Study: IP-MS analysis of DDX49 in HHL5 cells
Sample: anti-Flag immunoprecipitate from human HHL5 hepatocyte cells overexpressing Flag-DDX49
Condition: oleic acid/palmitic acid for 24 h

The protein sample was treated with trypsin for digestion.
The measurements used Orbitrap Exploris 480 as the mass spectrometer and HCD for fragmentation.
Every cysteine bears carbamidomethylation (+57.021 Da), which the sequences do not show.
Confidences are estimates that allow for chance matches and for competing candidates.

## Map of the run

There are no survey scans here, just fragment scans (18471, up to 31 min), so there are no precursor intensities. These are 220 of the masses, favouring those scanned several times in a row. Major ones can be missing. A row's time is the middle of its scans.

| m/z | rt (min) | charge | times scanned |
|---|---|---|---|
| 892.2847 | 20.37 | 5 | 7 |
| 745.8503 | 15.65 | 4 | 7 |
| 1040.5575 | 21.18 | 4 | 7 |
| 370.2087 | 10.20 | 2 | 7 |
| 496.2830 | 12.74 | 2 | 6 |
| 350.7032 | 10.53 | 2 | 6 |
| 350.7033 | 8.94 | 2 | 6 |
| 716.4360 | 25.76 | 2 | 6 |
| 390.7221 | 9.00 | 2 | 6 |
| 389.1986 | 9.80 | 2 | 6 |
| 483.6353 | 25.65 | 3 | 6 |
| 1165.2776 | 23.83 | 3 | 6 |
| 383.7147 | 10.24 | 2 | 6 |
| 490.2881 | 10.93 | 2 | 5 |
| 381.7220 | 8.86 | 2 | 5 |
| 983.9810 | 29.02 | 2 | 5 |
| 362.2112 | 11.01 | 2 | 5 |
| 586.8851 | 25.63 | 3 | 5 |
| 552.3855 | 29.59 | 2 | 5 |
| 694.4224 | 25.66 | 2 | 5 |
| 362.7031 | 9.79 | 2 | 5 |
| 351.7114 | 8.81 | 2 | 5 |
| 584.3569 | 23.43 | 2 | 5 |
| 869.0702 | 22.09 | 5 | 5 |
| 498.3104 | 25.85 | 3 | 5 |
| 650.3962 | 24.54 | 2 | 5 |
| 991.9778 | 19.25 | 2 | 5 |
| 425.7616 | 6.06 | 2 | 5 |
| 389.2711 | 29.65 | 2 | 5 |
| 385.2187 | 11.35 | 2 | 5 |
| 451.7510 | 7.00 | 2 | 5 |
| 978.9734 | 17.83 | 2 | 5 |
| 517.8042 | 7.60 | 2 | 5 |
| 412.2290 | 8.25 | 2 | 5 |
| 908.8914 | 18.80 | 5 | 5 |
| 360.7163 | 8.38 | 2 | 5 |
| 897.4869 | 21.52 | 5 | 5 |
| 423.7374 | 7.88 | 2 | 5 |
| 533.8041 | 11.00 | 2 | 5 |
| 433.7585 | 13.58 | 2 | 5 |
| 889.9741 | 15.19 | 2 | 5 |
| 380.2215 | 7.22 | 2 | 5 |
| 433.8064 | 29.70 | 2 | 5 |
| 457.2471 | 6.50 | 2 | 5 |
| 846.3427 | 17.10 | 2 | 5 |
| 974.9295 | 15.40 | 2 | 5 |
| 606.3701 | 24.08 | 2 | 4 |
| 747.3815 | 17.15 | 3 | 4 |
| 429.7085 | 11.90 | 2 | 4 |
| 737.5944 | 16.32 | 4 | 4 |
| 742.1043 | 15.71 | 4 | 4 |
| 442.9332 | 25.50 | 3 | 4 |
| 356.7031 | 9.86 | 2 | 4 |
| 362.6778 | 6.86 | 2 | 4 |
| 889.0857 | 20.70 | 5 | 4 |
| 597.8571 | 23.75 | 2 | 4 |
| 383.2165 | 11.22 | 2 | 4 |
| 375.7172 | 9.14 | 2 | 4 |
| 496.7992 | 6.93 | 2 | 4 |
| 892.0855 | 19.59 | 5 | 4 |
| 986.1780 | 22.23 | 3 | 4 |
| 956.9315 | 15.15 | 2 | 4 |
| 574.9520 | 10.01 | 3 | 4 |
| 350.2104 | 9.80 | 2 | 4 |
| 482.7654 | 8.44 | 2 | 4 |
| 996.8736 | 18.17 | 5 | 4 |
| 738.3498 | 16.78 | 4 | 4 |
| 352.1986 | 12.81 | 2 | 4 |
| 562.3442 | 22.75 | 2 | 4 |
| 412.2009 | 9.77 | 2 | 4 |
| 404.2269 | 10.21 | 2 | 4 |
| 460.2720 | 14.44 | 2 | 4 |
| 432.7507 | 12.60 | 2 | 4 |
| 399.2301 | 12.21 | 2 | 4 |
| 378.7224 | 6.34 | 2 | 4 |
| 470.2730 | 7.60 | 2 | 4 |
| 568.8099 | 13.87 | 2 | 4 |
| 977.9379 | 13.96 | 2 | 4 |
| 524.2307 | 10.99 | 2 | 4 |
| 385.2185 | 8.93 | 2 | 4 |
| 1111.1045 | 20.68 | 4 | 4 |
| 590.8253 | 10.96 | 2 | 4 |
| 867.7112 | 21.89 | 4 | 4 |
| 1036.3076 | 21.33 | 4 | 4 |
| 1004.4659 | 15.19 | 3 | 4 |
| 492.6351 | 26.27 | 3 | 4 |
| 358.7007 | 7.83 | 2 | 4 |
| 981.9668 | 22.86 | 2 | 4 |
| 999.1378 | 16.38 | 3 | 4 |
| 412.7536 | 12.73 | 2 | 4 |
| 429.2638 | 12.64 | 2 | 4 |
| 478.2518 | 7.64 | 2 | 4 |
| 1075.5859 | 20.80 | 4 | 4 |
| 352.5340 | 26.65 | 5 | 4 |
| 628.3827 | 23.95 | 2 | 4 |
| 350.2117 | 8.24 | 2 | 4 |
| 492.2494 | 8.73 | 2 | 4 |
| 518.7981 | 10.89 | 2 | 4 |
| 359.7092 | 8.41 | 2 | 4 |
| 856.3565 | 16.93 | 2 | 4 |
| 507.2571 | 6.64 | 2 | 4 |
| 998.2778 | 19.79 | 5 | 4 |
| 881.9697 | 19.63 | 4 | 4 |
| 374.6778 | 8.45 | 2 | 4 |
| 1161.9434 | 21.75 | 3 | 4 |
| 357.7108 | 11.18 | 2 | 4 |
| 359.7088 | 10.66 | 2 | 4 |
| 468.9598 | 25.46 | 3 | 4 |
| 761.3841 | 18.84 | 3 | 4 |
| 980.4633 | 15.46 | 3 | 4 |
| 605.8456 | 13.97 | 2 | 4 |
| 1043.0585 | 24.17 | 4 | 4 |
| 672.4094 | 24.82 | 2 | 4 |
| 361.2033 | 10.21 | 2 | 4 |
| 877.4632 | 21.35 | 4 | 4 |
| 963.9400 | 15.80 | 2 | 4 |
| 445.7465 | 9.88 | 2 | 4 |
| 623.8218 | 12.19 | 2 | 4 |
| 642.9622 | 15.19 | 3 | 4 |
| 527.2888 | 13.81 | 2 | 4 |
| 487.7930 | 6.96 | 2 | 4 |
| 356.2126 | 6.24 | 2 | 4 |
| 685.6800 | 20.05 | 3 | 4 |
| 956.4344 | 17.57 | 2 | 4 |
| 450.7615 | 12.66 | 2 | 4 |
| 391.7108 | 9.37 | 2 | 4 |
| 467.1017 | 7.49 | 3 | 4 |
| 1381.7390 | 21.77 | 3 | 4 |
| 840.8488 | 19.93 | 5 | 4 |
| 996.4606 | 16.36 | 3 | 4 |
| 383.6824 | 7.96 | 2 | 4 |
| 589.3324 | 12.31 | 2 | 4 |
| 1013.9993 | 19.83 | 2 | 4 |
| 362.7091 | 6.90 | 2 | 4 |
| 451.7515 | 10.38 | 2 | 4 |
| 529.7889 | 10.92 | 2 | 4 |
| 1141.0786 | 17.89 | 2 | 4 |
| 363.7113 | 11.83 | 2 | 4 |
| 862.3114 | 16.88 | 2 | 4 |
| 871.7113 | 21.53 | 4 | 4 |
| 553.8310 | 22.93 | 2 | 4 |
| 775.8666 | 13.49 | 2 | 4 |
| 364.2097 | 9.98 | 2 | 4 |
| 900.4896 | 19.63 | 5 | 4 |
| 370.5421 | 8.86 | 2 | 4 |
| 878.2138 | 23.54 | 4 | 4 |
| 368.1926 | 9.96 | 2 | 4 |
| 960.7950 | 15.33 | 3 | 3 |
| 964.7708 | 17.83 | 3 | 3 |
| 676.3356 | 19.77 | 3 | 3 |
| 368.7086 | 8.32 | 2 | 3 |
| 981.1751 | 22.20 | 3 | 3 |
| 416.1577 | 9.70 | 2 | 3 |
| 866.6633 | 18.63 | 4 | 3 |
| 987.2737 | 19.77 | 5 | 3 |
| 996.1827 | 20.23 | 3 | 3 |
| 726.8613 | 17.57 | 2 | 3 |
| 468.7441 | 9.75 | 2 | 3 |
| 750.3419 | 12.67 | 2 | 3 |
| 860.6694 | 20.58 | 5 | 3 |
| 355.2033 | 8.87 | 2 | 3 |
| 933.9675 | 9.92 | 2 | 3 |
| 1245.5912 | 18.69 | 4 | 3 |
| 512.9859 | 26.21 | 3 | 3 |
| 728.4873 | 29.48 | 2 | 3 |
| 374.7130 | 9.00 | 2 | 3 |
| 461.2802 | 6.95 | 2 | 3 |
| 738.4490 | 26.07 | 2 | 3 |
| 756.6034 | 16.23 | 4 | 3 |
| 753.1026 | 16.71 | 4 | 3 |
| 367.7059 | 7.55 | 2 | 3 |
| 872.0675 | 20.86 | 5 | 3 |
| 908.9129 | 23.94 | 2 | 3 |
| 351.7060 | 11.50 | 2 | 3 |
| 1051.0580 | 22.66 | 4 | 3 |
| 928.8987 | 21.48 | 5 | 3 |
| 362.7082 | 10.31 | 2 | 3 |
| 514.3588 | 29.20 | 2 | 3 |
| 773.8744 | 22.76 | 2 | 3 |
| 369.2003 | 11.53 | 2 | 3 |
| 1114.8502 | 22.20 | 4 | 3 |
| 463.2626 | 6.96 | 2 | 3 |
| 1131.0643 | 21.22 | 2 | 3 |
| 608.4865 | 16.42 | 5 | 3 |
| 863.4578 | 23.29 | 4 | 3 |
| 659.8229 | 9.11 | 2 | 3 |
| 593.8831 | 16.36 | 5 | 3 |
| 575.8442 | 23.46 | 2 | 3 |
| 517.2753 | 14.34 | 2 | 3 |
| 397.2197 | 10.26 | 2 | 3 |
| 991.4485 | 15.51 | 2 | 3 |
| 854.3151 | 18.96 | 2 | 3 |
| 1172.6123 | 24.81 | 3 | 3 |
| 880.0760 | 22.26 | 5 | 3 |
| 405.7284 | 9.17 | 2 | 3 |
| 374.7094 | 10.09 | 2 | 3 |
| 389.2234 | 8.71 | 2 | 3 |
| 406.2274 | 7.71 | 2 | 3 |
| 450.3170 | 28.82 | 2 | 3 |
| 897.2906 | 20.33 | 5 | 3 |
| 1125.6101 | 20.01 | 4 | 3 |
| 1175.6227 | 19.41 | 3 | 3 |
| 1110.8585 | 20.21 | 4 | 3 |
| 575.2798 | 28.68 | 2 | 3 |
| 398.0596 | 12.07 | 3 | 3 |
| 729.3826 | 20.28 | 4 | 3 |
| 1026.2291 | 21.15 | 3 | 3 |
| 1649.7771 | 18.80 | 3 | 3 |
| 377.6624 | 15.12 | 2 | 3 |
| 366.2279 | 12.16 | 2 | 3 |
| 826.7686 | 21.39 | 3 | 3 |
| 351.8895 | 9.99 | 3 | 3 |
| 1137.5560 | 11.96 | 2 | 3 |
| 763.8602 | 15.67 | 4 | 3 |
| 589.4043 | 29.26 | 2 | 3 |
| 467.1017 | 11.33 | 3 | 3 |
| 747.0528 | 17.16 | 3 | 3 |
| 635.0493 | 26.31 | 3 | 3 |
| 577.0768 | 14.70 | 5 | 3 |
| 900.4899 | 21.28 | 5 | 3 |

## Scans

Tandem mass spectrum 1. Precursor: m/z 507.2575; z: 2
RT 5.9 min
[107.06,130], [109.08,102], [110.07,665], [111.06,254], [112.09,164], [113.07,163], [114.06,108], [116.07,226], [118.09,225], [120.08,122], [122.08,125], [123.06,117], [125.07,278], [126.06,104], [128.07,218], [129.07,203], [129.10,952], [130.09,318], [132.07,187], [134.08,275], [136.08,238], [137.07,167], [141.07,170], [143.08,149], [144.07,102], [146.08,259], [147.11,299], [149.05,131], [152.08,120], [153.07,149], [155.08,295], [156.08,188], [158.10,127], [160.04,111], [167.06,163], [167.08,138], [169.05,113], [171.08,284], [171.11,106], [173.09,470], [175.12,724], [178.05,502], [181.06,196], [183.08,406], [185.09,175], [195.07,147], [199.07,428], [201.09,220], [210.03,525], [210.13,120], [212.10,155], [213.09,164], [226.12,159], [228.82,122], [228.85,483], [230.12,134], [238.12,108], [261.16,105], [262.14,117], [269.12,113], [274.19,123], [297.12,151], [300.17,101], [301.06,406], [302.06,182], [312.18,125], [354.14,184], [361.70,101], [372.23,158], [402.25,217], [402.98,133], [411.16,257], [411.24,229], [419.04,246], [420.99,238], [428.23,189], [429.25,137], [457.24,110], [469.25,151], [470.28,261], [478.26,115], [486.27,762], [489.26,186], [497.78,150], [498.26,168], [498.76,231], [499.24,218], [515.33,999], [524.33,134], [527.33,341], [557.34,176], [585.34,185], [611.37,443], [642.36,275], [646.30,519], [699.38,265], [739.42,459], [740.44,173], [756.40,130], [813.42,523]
Candidate sequences:
1) EAGGGGVGGPGAK, 99%
Assignments: 129.10 [y1-H2O], 130.09 [y1-NH3], 147.11 [y1], 173.09 [a2], 183.08 [b2-H2O], 201.09 [b2], 212.10 [int(GGP)], 226.12 [int(PGA)], 230.12 [a3], 269.12 [int(GGPG)], 297.12 [b4-H2O], 354.14 [b5-H2O], 372.23 [y4], 411.16 [b6-H2O], 429.25 [y5], 486.27 [y6], 585.34 [y7], 642.36 [y8], 699.38 [y9], 756.40 [y10], 813.42 [y11]

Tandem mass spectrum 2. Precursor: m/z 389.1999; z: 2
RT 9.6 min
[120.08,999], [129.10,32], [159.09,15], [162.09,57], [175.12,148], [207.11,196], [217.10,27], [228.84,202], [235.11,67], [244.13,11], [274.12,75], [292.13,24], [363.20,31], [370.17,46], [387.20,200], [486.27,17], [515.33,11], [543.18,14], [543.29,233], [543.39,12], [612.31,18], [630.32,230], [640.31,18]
Candidate sequences:
1) FSGVPDR, 98%
Assignments: 120.08 [immonium F], 175.12 [y1], 207.11 [a2], 217.10 [b2-H2O], 235.11 [b2], 244.13 [int(SGV)], 274.12 [b3-H2O], 292.13 [b3], 370.17 [y3-NH3], 387.20 [y3], 486.27 [y4], 543.29 [y5], 612.31 [y6-H2O], 630.32 [y6]

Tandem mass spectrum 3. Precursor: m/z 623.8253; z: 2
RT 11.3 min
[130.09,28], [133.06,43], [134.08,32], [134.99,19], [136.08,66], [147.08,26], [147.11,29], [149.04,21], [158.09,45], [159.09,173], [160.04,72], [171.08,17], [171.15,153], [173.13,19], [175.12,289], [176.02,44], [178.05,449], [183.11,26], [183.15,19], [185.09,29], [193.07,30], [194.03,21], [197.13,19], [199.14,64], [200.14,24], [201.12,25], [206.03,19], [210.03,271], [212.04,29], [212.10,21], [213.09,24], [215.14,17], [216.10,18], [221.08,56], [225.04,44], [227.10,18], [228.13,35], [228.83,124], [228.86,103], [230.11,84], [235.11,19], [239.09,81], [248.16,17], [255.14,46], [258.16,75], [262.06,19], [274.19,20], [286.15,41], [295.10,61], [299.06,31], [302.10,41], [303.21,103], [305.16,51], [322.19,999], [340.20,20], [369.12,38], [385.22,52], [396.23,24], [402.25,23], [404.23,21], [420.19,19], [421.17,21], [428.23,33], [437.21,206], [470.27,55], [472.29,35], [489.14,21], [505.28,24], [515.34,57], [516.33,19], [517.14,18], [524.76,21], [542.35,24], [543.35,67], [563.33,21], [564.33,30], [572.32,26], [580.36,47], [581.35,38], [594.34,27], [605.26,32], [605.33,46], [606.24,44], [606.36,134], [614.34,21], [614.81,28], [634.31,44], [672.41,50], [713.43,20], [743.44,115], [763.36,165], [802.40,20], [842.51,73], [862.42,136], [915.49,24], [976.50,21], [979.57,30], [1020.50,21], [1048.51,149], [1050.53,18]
Candidate sequences:
1) VVWVEESDKR, 99%
Assignments: 158.09 [y1-NH3], 159.09 [immonium W], 171.15 [a2], 175.12 [y1], 199.14 [b2], 303.21 [y2], 385.22 [b3], 505.28 [y4], 524.76 [y8^2], 614.81 [parent-H2O^2], 634.31 [y5], 763.36 [y6], 862.42 [y7], 1048.51 [y8]

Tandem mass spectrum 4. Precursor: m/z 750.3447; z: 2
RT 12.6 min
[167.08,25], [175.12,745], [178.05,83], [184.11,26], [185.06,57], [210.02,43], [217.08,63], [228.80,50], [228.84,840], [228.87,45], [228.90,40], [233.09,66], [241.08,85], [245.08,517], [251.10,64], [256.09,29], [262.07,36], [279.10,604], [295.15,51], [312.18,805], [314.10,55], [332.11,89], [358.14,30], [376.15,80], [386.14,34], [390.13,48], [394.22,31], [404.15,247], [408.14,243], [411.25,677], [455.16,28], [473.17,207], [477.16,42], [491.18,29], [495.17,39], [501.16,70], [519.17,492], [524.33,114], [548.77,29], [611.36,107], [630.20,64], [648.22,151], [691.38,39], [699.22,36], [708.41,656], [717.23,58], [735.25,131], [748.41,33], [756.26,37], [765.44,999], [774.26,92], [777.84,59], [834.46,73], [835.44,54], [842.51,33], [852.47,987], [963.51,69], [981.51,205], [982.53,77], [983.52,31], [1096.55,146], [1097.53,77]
Candidate sequences:
1) [Gln->pyro-Glu]-QEYDESGPSIVHR, 99%
Assignments: 175.12 [y1], 217.08 [int(ES)], 241.08 [b2], 245.08 [int(DE)], 251.10 [int(YD-CO)], 279.10 [int(YD)], 295.15 [y2-NH3], 312.18 [y2], 314.10 [int(DES-H2O)], 332.11 [int(DES)], 376.15 [a3], 386.14 [b3-H2O], 390.13 [int(EYD-H2O)], 394.22 [y3-NH3], 404.15 [b3], 408.14 [int(EYD)], 411.25 [y3], 491.18 [a4], 495.17 [int(YDES)], 501.16 [b4-H2O], 519.17 [b4], 524.33 [y4], 548.77 [y10^2], 611.36 [y5], 630.20 [b5-H2O], 648.22 [b5], 708.41 [y6], 717.23 [b6-H2O], 735.25 [b6], 748.41 [y7-NH3], 765.44 [y7], 774.26 [b7-H2O], 834.46 [y8-H2O], 835.44 [y8-NH3], 852.47 [y8], 963.51 [y9-H2O], 981.51 [y9], 1096.55 [y10]

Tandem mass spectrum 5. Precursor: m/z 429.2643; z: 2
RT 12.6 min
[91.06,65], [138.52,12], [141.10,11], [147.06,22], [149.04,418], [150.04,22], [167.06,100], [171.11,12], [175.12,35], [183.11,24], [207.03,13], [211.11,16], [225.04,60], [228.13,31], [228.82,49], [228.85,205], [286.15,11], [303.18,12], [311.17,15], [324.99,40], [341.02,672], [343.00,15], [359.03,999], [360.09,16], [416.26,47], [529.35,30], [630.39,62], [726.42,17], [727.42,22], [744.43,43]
Candidate sequences:
1) LNTLLQR, 90%
Assignments: 175.12 [y1], 211.11 [b2-NH3], 228.13 [b2], 286.15 [y2-NH3], 303.18 [y2], 311.17 [b3-H2O], 416.26 [y3], 529.35 [y4], 630.39 [y5], 726.42 [y6-H2O], 727.42 [y6-NH3], 744.43 [y6]

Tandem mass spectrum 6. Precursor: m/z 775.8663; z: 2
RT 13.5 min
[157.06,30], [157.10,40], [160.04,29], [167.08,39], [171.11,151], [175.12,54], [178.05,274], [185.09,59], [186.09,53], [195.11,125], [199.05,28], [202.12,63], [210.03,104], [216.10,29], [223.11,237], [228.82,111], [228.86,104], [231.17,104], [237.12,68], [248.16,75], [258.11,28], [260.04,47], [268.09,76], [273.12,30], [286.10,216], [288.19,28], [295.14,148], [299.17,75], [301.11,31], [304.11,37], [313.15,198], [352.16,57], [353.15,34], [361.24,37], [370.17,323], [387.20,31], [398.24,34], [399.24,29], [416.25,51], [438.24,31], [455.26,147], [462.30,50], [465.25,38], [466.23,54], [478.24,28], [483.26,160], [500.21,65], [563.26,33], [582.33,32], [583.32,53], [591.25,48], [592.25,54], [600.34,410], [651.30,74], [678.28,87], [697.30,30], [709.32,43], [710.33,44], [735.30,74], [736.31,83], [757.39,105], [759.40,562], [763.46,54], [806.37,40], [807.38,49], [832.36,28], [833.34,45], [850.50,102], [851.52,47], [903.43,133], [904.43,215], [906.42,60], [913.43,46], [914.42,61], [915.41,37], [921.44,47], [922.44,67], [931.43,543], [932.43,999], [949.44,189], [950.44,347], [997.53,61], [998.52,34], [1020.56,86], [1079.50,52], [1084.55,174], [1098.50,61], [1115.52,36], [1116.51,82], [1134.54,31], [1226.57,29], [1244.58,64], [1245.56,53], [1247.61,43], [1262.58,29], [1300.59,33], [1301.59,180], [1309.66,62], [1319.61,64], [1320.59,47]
Candidate sequences:
1) DSTYSM[Oxidation]SSTLTLTK, 90%
Assignments: 248.16 [y2], 286.10 [b3-H2O], 304.11 [b3], 361.24 [y3], 462.30 [y4], 763.46 [y7], 850.50 [y8], 997.53 [y9], 1020.56 [y10-CH4SO], 1084.55 [y10], 1247.61 [y11]

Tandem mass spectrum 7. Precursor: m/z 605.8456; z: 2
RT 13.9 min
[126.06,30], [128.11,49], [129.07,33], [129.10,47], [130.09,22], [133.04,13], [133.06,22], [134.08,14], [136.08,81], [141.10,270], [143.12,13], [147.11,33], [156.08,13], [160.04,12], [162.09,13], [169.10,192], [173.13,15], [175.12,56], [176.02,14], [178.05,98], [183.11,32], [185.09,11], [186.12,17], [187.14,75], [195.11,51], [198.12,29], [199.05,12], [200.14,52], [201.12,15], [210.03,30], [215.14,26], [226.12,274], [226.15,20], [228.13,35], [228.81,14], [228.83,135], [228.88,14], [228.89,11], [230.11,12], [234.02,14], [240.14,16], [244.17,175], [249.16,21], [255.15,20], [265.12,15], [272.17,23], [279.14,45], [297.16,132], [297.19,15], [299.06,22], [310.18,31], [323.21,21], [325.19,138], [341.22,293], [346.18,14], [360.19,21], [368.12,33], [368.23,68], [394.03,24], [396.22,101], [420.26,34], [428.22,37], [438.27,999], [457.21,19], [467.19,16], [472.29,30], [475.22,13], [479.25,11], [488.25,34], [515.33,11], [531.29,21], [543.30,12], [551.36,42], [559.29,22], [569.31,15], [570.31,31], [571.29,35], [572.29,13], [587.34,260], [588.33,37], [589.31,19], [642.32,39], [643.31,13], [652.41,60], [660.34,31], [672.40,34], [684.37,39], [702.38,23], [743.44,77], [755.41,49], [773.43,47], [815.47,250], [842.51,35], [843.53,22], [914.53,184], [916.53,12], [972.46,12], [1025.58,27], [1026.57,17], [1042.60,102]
Candidate sequences:
1) APQVYTIPPPK, 99%
Assignments: 129.10 [y1-H2O], 130.09 [y1-NH3], 136.08 [immonium Y], 141.10 [a2], 147.11 [y1], 169.10 [b2], 187.14 [int(TI-CO)], 195.11 [int(PP)], 198.12 [int(PQ-CO)], 200.14 [int(QV-CO)], 215.14 [int(TI)], 226.12 [int(PQ)], 228.13 [int(QV)], 244.17 [y2], 265.12 [int(YT)], 279.14 [b3-H2O], 297.16 [b3], 323.21 [y3-H2O], 325.19 [int(PQV)], 341.22 [y3], 368.23 [a4], 396.22 [b4], 420.26 [y4-H2O], 438.27 [y4], 488.25 [int(PQVY)], 531.29 [a5], 551.36 [y5], 559.29 [b5], 642.32 [b6-H2O], 643.31 [b6-NH3], 652.41 [y6], 660.34 [b6], 702.38 [int(PQVYTI)], 755.41 [b7-H2O], 773.43 [b7], 815.47 [y7], 914.53 [y8], 1042.60 [y9]

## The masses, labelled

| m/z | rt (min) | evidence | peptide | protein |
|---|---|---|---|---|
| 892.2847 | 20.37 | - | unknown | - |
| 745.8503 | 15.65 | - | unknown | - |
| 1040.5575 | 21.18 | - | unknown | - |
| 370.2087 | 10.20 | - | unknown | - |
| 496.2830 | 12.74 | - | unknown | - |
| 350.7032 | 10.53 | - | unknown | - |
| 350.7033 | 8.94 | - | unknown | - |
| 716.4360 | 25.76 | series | likely an ethoxylated polymer, in a series with steps of C2H4O | - |
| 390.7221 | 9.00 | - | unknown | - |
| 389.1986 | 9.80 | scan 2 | FSGVPDR | IGKV2D-26 (or a close relative) |
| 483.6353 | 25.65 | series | likely an ethoxylated polymer, in a series with steps of C2H4O | - |
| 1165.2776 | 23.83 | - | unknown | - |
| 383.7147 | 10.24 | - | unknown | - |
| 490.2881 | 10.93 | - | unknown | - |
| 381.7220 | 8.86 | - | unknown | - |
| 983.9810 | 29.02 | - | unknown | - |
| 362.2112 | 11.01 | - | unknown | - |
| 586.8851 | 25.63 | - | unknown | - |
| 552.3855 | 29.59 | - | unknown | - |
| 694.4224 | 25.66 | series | likely an ethoxylated polymer, in a series with steps of C2H4O | - |
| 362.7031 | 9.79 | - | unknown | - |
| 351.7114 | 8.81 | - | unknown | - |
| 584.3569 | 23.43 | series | likely an ethoxylated polymer, in a series with steps of C2H4O | - |
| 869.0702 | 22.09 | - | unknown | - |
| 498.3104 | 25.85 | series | likely an ethoxylated polymer, in a series with steps of C2H4O | - |
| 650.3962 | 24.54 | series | likely an ethoxylated polymer, in a series with steps of C2H4O | - |
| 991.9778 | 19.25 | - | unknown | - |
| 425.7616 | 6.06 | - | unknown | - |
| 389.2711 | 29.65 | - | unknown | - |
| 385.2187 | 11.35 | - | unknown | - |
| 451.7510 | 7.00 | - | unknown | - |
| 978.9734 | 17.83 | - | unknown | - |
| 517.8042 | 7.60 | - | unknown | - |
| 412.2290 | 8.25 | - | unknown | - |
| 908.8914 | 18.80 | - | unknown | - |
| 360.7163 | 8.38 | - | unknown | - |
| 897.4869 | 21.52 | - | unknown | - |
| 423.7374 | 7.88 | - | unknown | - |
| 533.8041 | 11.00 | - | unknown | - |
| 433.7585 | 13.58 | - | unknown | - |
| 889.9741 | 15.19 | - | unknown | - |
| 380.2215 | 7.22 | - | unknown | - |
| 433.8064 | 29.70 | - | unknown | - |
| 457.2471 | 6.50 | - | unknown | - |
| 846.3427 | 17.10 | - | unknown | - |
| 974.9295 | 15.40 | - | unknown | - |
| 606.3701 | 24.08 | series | likely an ethoxylated polymer, in a series with steps of C2H4O | - |
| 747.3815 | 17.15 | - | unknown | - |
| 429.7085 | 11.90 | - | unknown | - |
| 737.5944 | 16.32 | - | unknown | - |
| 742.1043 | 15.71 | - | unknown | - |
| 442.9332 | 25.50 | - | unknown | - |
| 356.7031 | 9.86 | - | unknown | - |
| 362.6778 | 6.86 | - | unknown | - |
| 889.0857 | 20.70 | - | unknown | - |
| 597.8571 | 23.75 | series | likely an ethoxylated polymer, in a series with steps of C2H4O | - |
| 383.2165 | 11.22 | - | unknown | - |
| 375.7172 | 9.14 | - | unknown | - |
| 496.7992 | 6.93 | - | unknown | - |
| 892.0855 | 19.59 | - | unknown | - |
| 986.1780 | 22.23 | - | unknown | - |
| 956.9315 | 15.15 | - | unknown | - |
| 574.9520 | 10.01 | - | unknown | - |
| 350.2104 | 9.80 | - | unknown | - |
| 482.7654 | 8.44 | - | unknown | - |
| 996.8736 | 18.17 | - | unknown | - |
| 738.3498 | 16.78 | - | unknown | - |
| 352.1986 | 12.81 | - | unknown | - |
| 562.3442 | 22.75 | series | likely an ethoxylated polymer, in a series with steps of C2H4O | - |
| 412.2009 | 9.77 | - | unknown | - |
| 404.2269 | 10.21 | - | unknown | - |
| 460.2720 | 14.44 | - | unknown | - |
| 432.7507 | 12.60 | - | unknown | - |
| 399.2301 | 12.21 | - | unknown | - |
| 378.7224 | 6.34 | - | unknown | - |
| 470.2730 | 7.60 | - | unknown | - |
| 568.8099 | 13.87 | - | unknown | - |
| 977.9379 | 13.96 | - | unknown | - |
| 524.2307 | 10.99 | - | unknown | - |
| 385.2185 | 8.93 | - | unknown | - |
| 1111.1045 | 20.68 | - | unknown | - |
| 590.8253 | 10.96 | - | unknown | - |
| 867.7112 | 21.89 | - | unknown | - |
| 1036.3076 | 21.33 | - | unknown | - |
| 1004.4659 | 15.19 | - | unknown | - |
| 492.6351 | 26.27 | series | likely an ethoxylated polymer, in a series with steps of C2H4O | - |
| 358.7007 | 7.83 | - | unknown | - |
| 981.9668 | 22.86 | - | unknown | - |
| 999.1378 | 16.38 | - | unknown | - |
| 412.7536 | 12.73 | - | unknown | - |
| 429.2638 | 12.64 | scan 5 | LNTLLQR | HNRNPU (or a close relative) |
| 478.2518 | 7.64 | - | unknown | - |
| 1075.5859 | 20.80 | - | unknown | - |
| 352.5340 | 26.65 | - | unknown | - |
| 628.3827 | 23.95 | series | likely an ethoxylated polymer, in a series with steps of C2H4O | - |
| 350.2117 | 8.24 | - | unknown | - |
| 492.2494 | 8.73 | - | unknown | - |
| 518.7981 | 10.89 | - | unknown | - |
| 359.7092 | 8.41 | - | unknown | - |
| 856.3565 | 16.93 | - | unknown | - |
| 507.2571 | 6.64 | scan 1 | EAGGGGVGGPGAK | SERBP1 |
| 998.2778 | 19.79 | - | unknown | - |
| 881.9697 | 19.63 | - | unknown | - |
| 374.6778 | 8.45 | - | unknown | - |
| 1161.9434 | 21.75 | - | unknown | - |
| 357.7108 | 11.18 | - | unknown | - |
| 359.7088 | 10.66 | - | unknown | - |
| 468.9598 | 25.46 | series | likely an ethoxylated polymer, in a series with steps of C2H4O | - |
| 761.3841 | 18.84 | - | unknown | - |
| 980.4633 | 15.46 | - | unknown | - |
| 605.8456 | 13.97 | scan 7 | APQVYTIPPPK | - |
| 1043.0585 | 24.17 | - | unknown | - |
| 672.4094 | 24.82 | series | likely an ethoxylated polymer, in a series with steps of C2H4O | - |
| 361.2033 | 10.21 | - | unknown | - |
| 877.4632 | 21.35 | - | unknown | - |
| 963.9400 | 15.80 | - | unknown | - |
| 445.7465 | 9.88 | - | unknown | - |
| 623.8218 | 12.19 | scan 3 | VVWVEESDKR | DDX3X |
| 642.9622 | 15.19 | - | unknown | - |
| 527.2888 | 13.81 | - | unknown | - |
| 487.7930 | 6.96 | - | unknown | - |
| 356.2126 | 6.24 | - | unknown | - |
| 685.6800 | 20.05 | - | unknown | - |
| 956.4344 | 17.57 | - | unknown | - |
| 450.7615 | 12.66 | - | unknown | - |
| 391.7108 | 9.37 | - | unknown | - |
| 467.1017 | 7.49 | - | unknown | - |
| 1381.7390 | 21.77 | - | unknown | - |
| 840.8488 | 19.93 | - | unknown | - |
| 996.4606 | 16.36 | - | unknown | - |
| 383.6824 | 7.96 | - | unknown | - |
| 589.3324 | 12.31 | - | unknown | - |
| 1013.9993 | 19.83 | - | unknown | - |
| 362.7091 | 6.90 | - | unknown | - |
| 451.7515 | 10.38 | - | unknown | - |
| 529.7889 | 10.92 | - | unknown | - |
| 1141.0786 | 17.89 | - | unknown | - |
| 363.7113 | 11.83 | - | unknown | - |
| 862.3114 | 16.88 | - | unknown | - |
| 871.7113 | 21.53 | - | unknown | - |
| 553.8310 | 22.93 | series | likely an ethoxylated polymer, in a series with steps of C2H4O | - |
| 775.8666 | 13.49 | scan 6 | DSTYSM[Oxidation]SSTLTLTK | - |
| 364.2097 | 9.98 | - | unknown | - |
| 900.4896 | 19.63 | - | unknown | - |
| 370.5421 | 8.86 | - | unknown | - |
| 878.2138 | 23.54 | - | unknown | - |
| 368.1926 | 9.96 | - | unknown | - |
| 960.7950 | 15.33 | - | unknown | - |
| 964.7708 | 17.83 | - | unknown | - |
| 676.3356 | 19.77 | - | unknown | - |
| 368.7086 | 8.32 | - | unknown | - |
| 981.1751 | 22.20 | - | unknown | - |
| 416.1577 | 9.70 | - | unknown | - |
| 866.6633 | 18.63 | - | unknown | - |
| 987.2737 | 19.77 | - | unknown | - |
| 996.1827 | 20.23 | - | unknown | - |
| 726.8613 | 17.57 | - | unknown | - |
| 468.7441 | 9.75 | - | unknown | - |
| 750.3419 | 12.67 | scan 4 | [Gln->pyro-Glu]-QEYDESGPSIVHR | ACTG1 (or a close relative) |
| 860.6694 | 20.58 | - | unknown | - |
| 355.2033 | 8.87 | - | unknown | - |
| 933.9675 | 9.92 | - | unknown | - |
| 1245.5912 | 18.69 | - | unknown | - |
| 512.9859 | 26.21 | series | likely an ethoxylated polymer, in a series with steps of C2H4O | - |
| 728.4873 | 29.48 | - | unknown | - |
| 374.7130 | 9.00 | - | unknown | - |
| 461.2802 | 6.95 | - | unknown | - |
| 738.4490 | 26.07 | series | likely an ethoxylated polymer, in a series with steps of C2H4O | - |
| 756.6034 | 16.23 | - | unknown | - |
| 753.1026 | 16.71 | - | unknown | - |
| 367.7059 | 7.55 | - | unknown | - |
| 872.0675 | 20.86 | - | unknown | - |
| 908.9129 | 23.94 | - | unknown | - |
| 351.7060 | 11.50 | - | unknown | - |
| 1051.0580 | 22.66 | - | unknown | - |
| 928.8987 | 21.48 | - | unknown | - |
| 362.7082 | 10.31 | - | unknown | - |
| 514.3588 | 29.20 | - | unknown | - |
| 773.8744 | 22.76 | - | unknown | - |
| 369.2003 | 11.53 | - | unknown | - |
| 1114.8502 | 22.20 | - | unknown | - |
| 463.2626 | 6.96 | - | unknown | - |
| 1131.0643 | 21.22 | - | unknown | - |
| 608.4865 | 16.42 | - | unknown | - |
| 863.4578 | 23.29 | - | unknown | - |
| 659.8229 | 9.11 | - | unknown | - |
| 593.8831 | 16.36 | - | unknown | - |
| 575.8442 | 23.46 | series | likely an ethoxylated polymer, in a series with steps of C2H4O | - |
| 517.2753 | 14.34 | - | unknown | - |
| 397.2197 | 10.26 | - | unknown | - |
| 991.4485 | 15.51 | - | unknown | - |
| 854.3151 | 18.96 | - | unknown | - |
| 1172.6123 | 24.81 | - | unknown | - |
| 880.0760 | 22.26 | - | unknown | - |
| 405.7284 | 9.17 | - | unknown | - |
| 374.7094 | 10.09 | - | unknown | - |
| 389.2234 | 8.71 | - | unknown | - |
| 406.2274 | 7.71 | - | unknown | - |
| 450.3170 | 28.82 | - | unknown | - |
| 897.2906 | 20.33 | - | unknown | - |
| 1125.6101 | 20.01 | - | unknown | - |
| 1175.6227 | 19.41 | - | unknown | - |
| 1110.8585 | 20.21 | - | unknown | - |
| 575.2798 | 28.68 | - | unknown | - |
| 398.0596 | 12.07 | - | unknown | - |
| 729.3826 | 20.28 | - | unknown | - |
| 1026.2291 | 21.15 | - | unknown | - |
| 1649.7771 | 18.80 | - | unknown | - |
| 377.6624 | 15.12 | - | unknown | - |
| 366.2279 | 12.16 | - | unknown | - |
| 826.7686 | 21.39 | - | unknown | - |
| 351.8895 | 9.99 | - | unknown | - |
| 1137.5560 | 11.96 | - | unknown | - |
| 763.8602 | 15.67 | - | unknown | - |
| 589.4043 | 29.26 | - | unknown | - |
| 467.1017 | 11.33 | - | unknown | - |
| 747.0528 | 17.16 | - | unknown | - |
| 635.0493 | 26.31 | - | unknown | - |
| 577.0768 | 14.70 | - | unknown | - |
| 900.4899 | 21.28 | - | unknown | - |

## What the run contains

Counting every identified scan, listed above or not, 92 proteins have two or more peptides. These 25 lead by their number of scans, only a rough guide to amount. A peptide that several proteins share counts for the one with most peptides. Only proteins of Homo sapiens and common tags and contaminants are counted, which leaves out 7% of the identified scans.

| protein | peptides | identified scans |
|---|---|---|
| Probable ATP-dependent RNA helicase DDX49 (DDX49, Q9Y6V7) | 39 | 72 |
| Keratin, type II cytoskeletal 1 (KRT1, P04264), a common contaminant | 37 | 55 |
| Trypsin (P00761, Sus scrofa), a common contaminant | 24 | 41 |
| Keratin, type I cytoskeletal 10 (KRT10, P13645), a common contaminant | 27 | 38 |
| Keratin, type II cytoskeletal 2 epidermal (KRT2, P35908), a common contaminant | 31 | 35 |
| Protein arginine N-methyltransferase 5 (PRMT5, O14744) | 18 | 27 |
| Actin, cytoplasmic 2 (ACTG1, P63261) (or a close relative) | 12 | 21 |
| Keratin, type I cytoskeletal 9 (KRT9, P35527), a common contaminant | 15 | 18 |
| ATP-dependent RNA helicase DDX3X (DDX3X, O00571) | 15 | 17 |
| Keratin, type I cytoskeletal 18 (KRT18, P05783) | 11 | 15 |
| Kinesin-like protein KIF11 (KIF11, P52732) | 12 | 14 |
| LIM domain and actin-binding protein 1 (LIMA1, Q9UHB6) | 11 | 13 |
| Tubulin beta chain (TUBB, P07437) | 11 | 13 |
| Plectin (PLEC, Q15149) | 12 | 12 |
| Albumin (ALB, P02769, Bos taurus), a common contaminant | 10 | 12 |
| Tubulin alpha-1B chain (TUBA1B, P68363) (or a close relative) | 8 | 11 |
| ADP/ATP translocase 2 (SLC25A5, P05141) | 9 | 9 |
| Small ribosomal subunit protein uS4 (RPS9, P46781) | 9 | 9 |
| Immunoglobulin kappa variable 2D-26 (IGKV2D-26, A0A0A0MRZ7) (or a close relative) | 2 | 9 |
| Vimentin (VIM, P08670) | 8 | 8 |
| Nucleolar RNA helicase 2 (DDX21, Q9NR30) | 8 | 8 |
| Keratin, type II cytoskeletal 8 (KRT8, P05787) | 8 | 8 |
| Y-box-binding protein 1 (YBX1, P67809) | 8 | 8 |
| Large ribosomal subunit protein uL4 (RPL4, P36578) | 7 | 8 |
| Heat shock 70 kDa protein 1A (HSPA1A, P0DMV8) | 6 | 8 |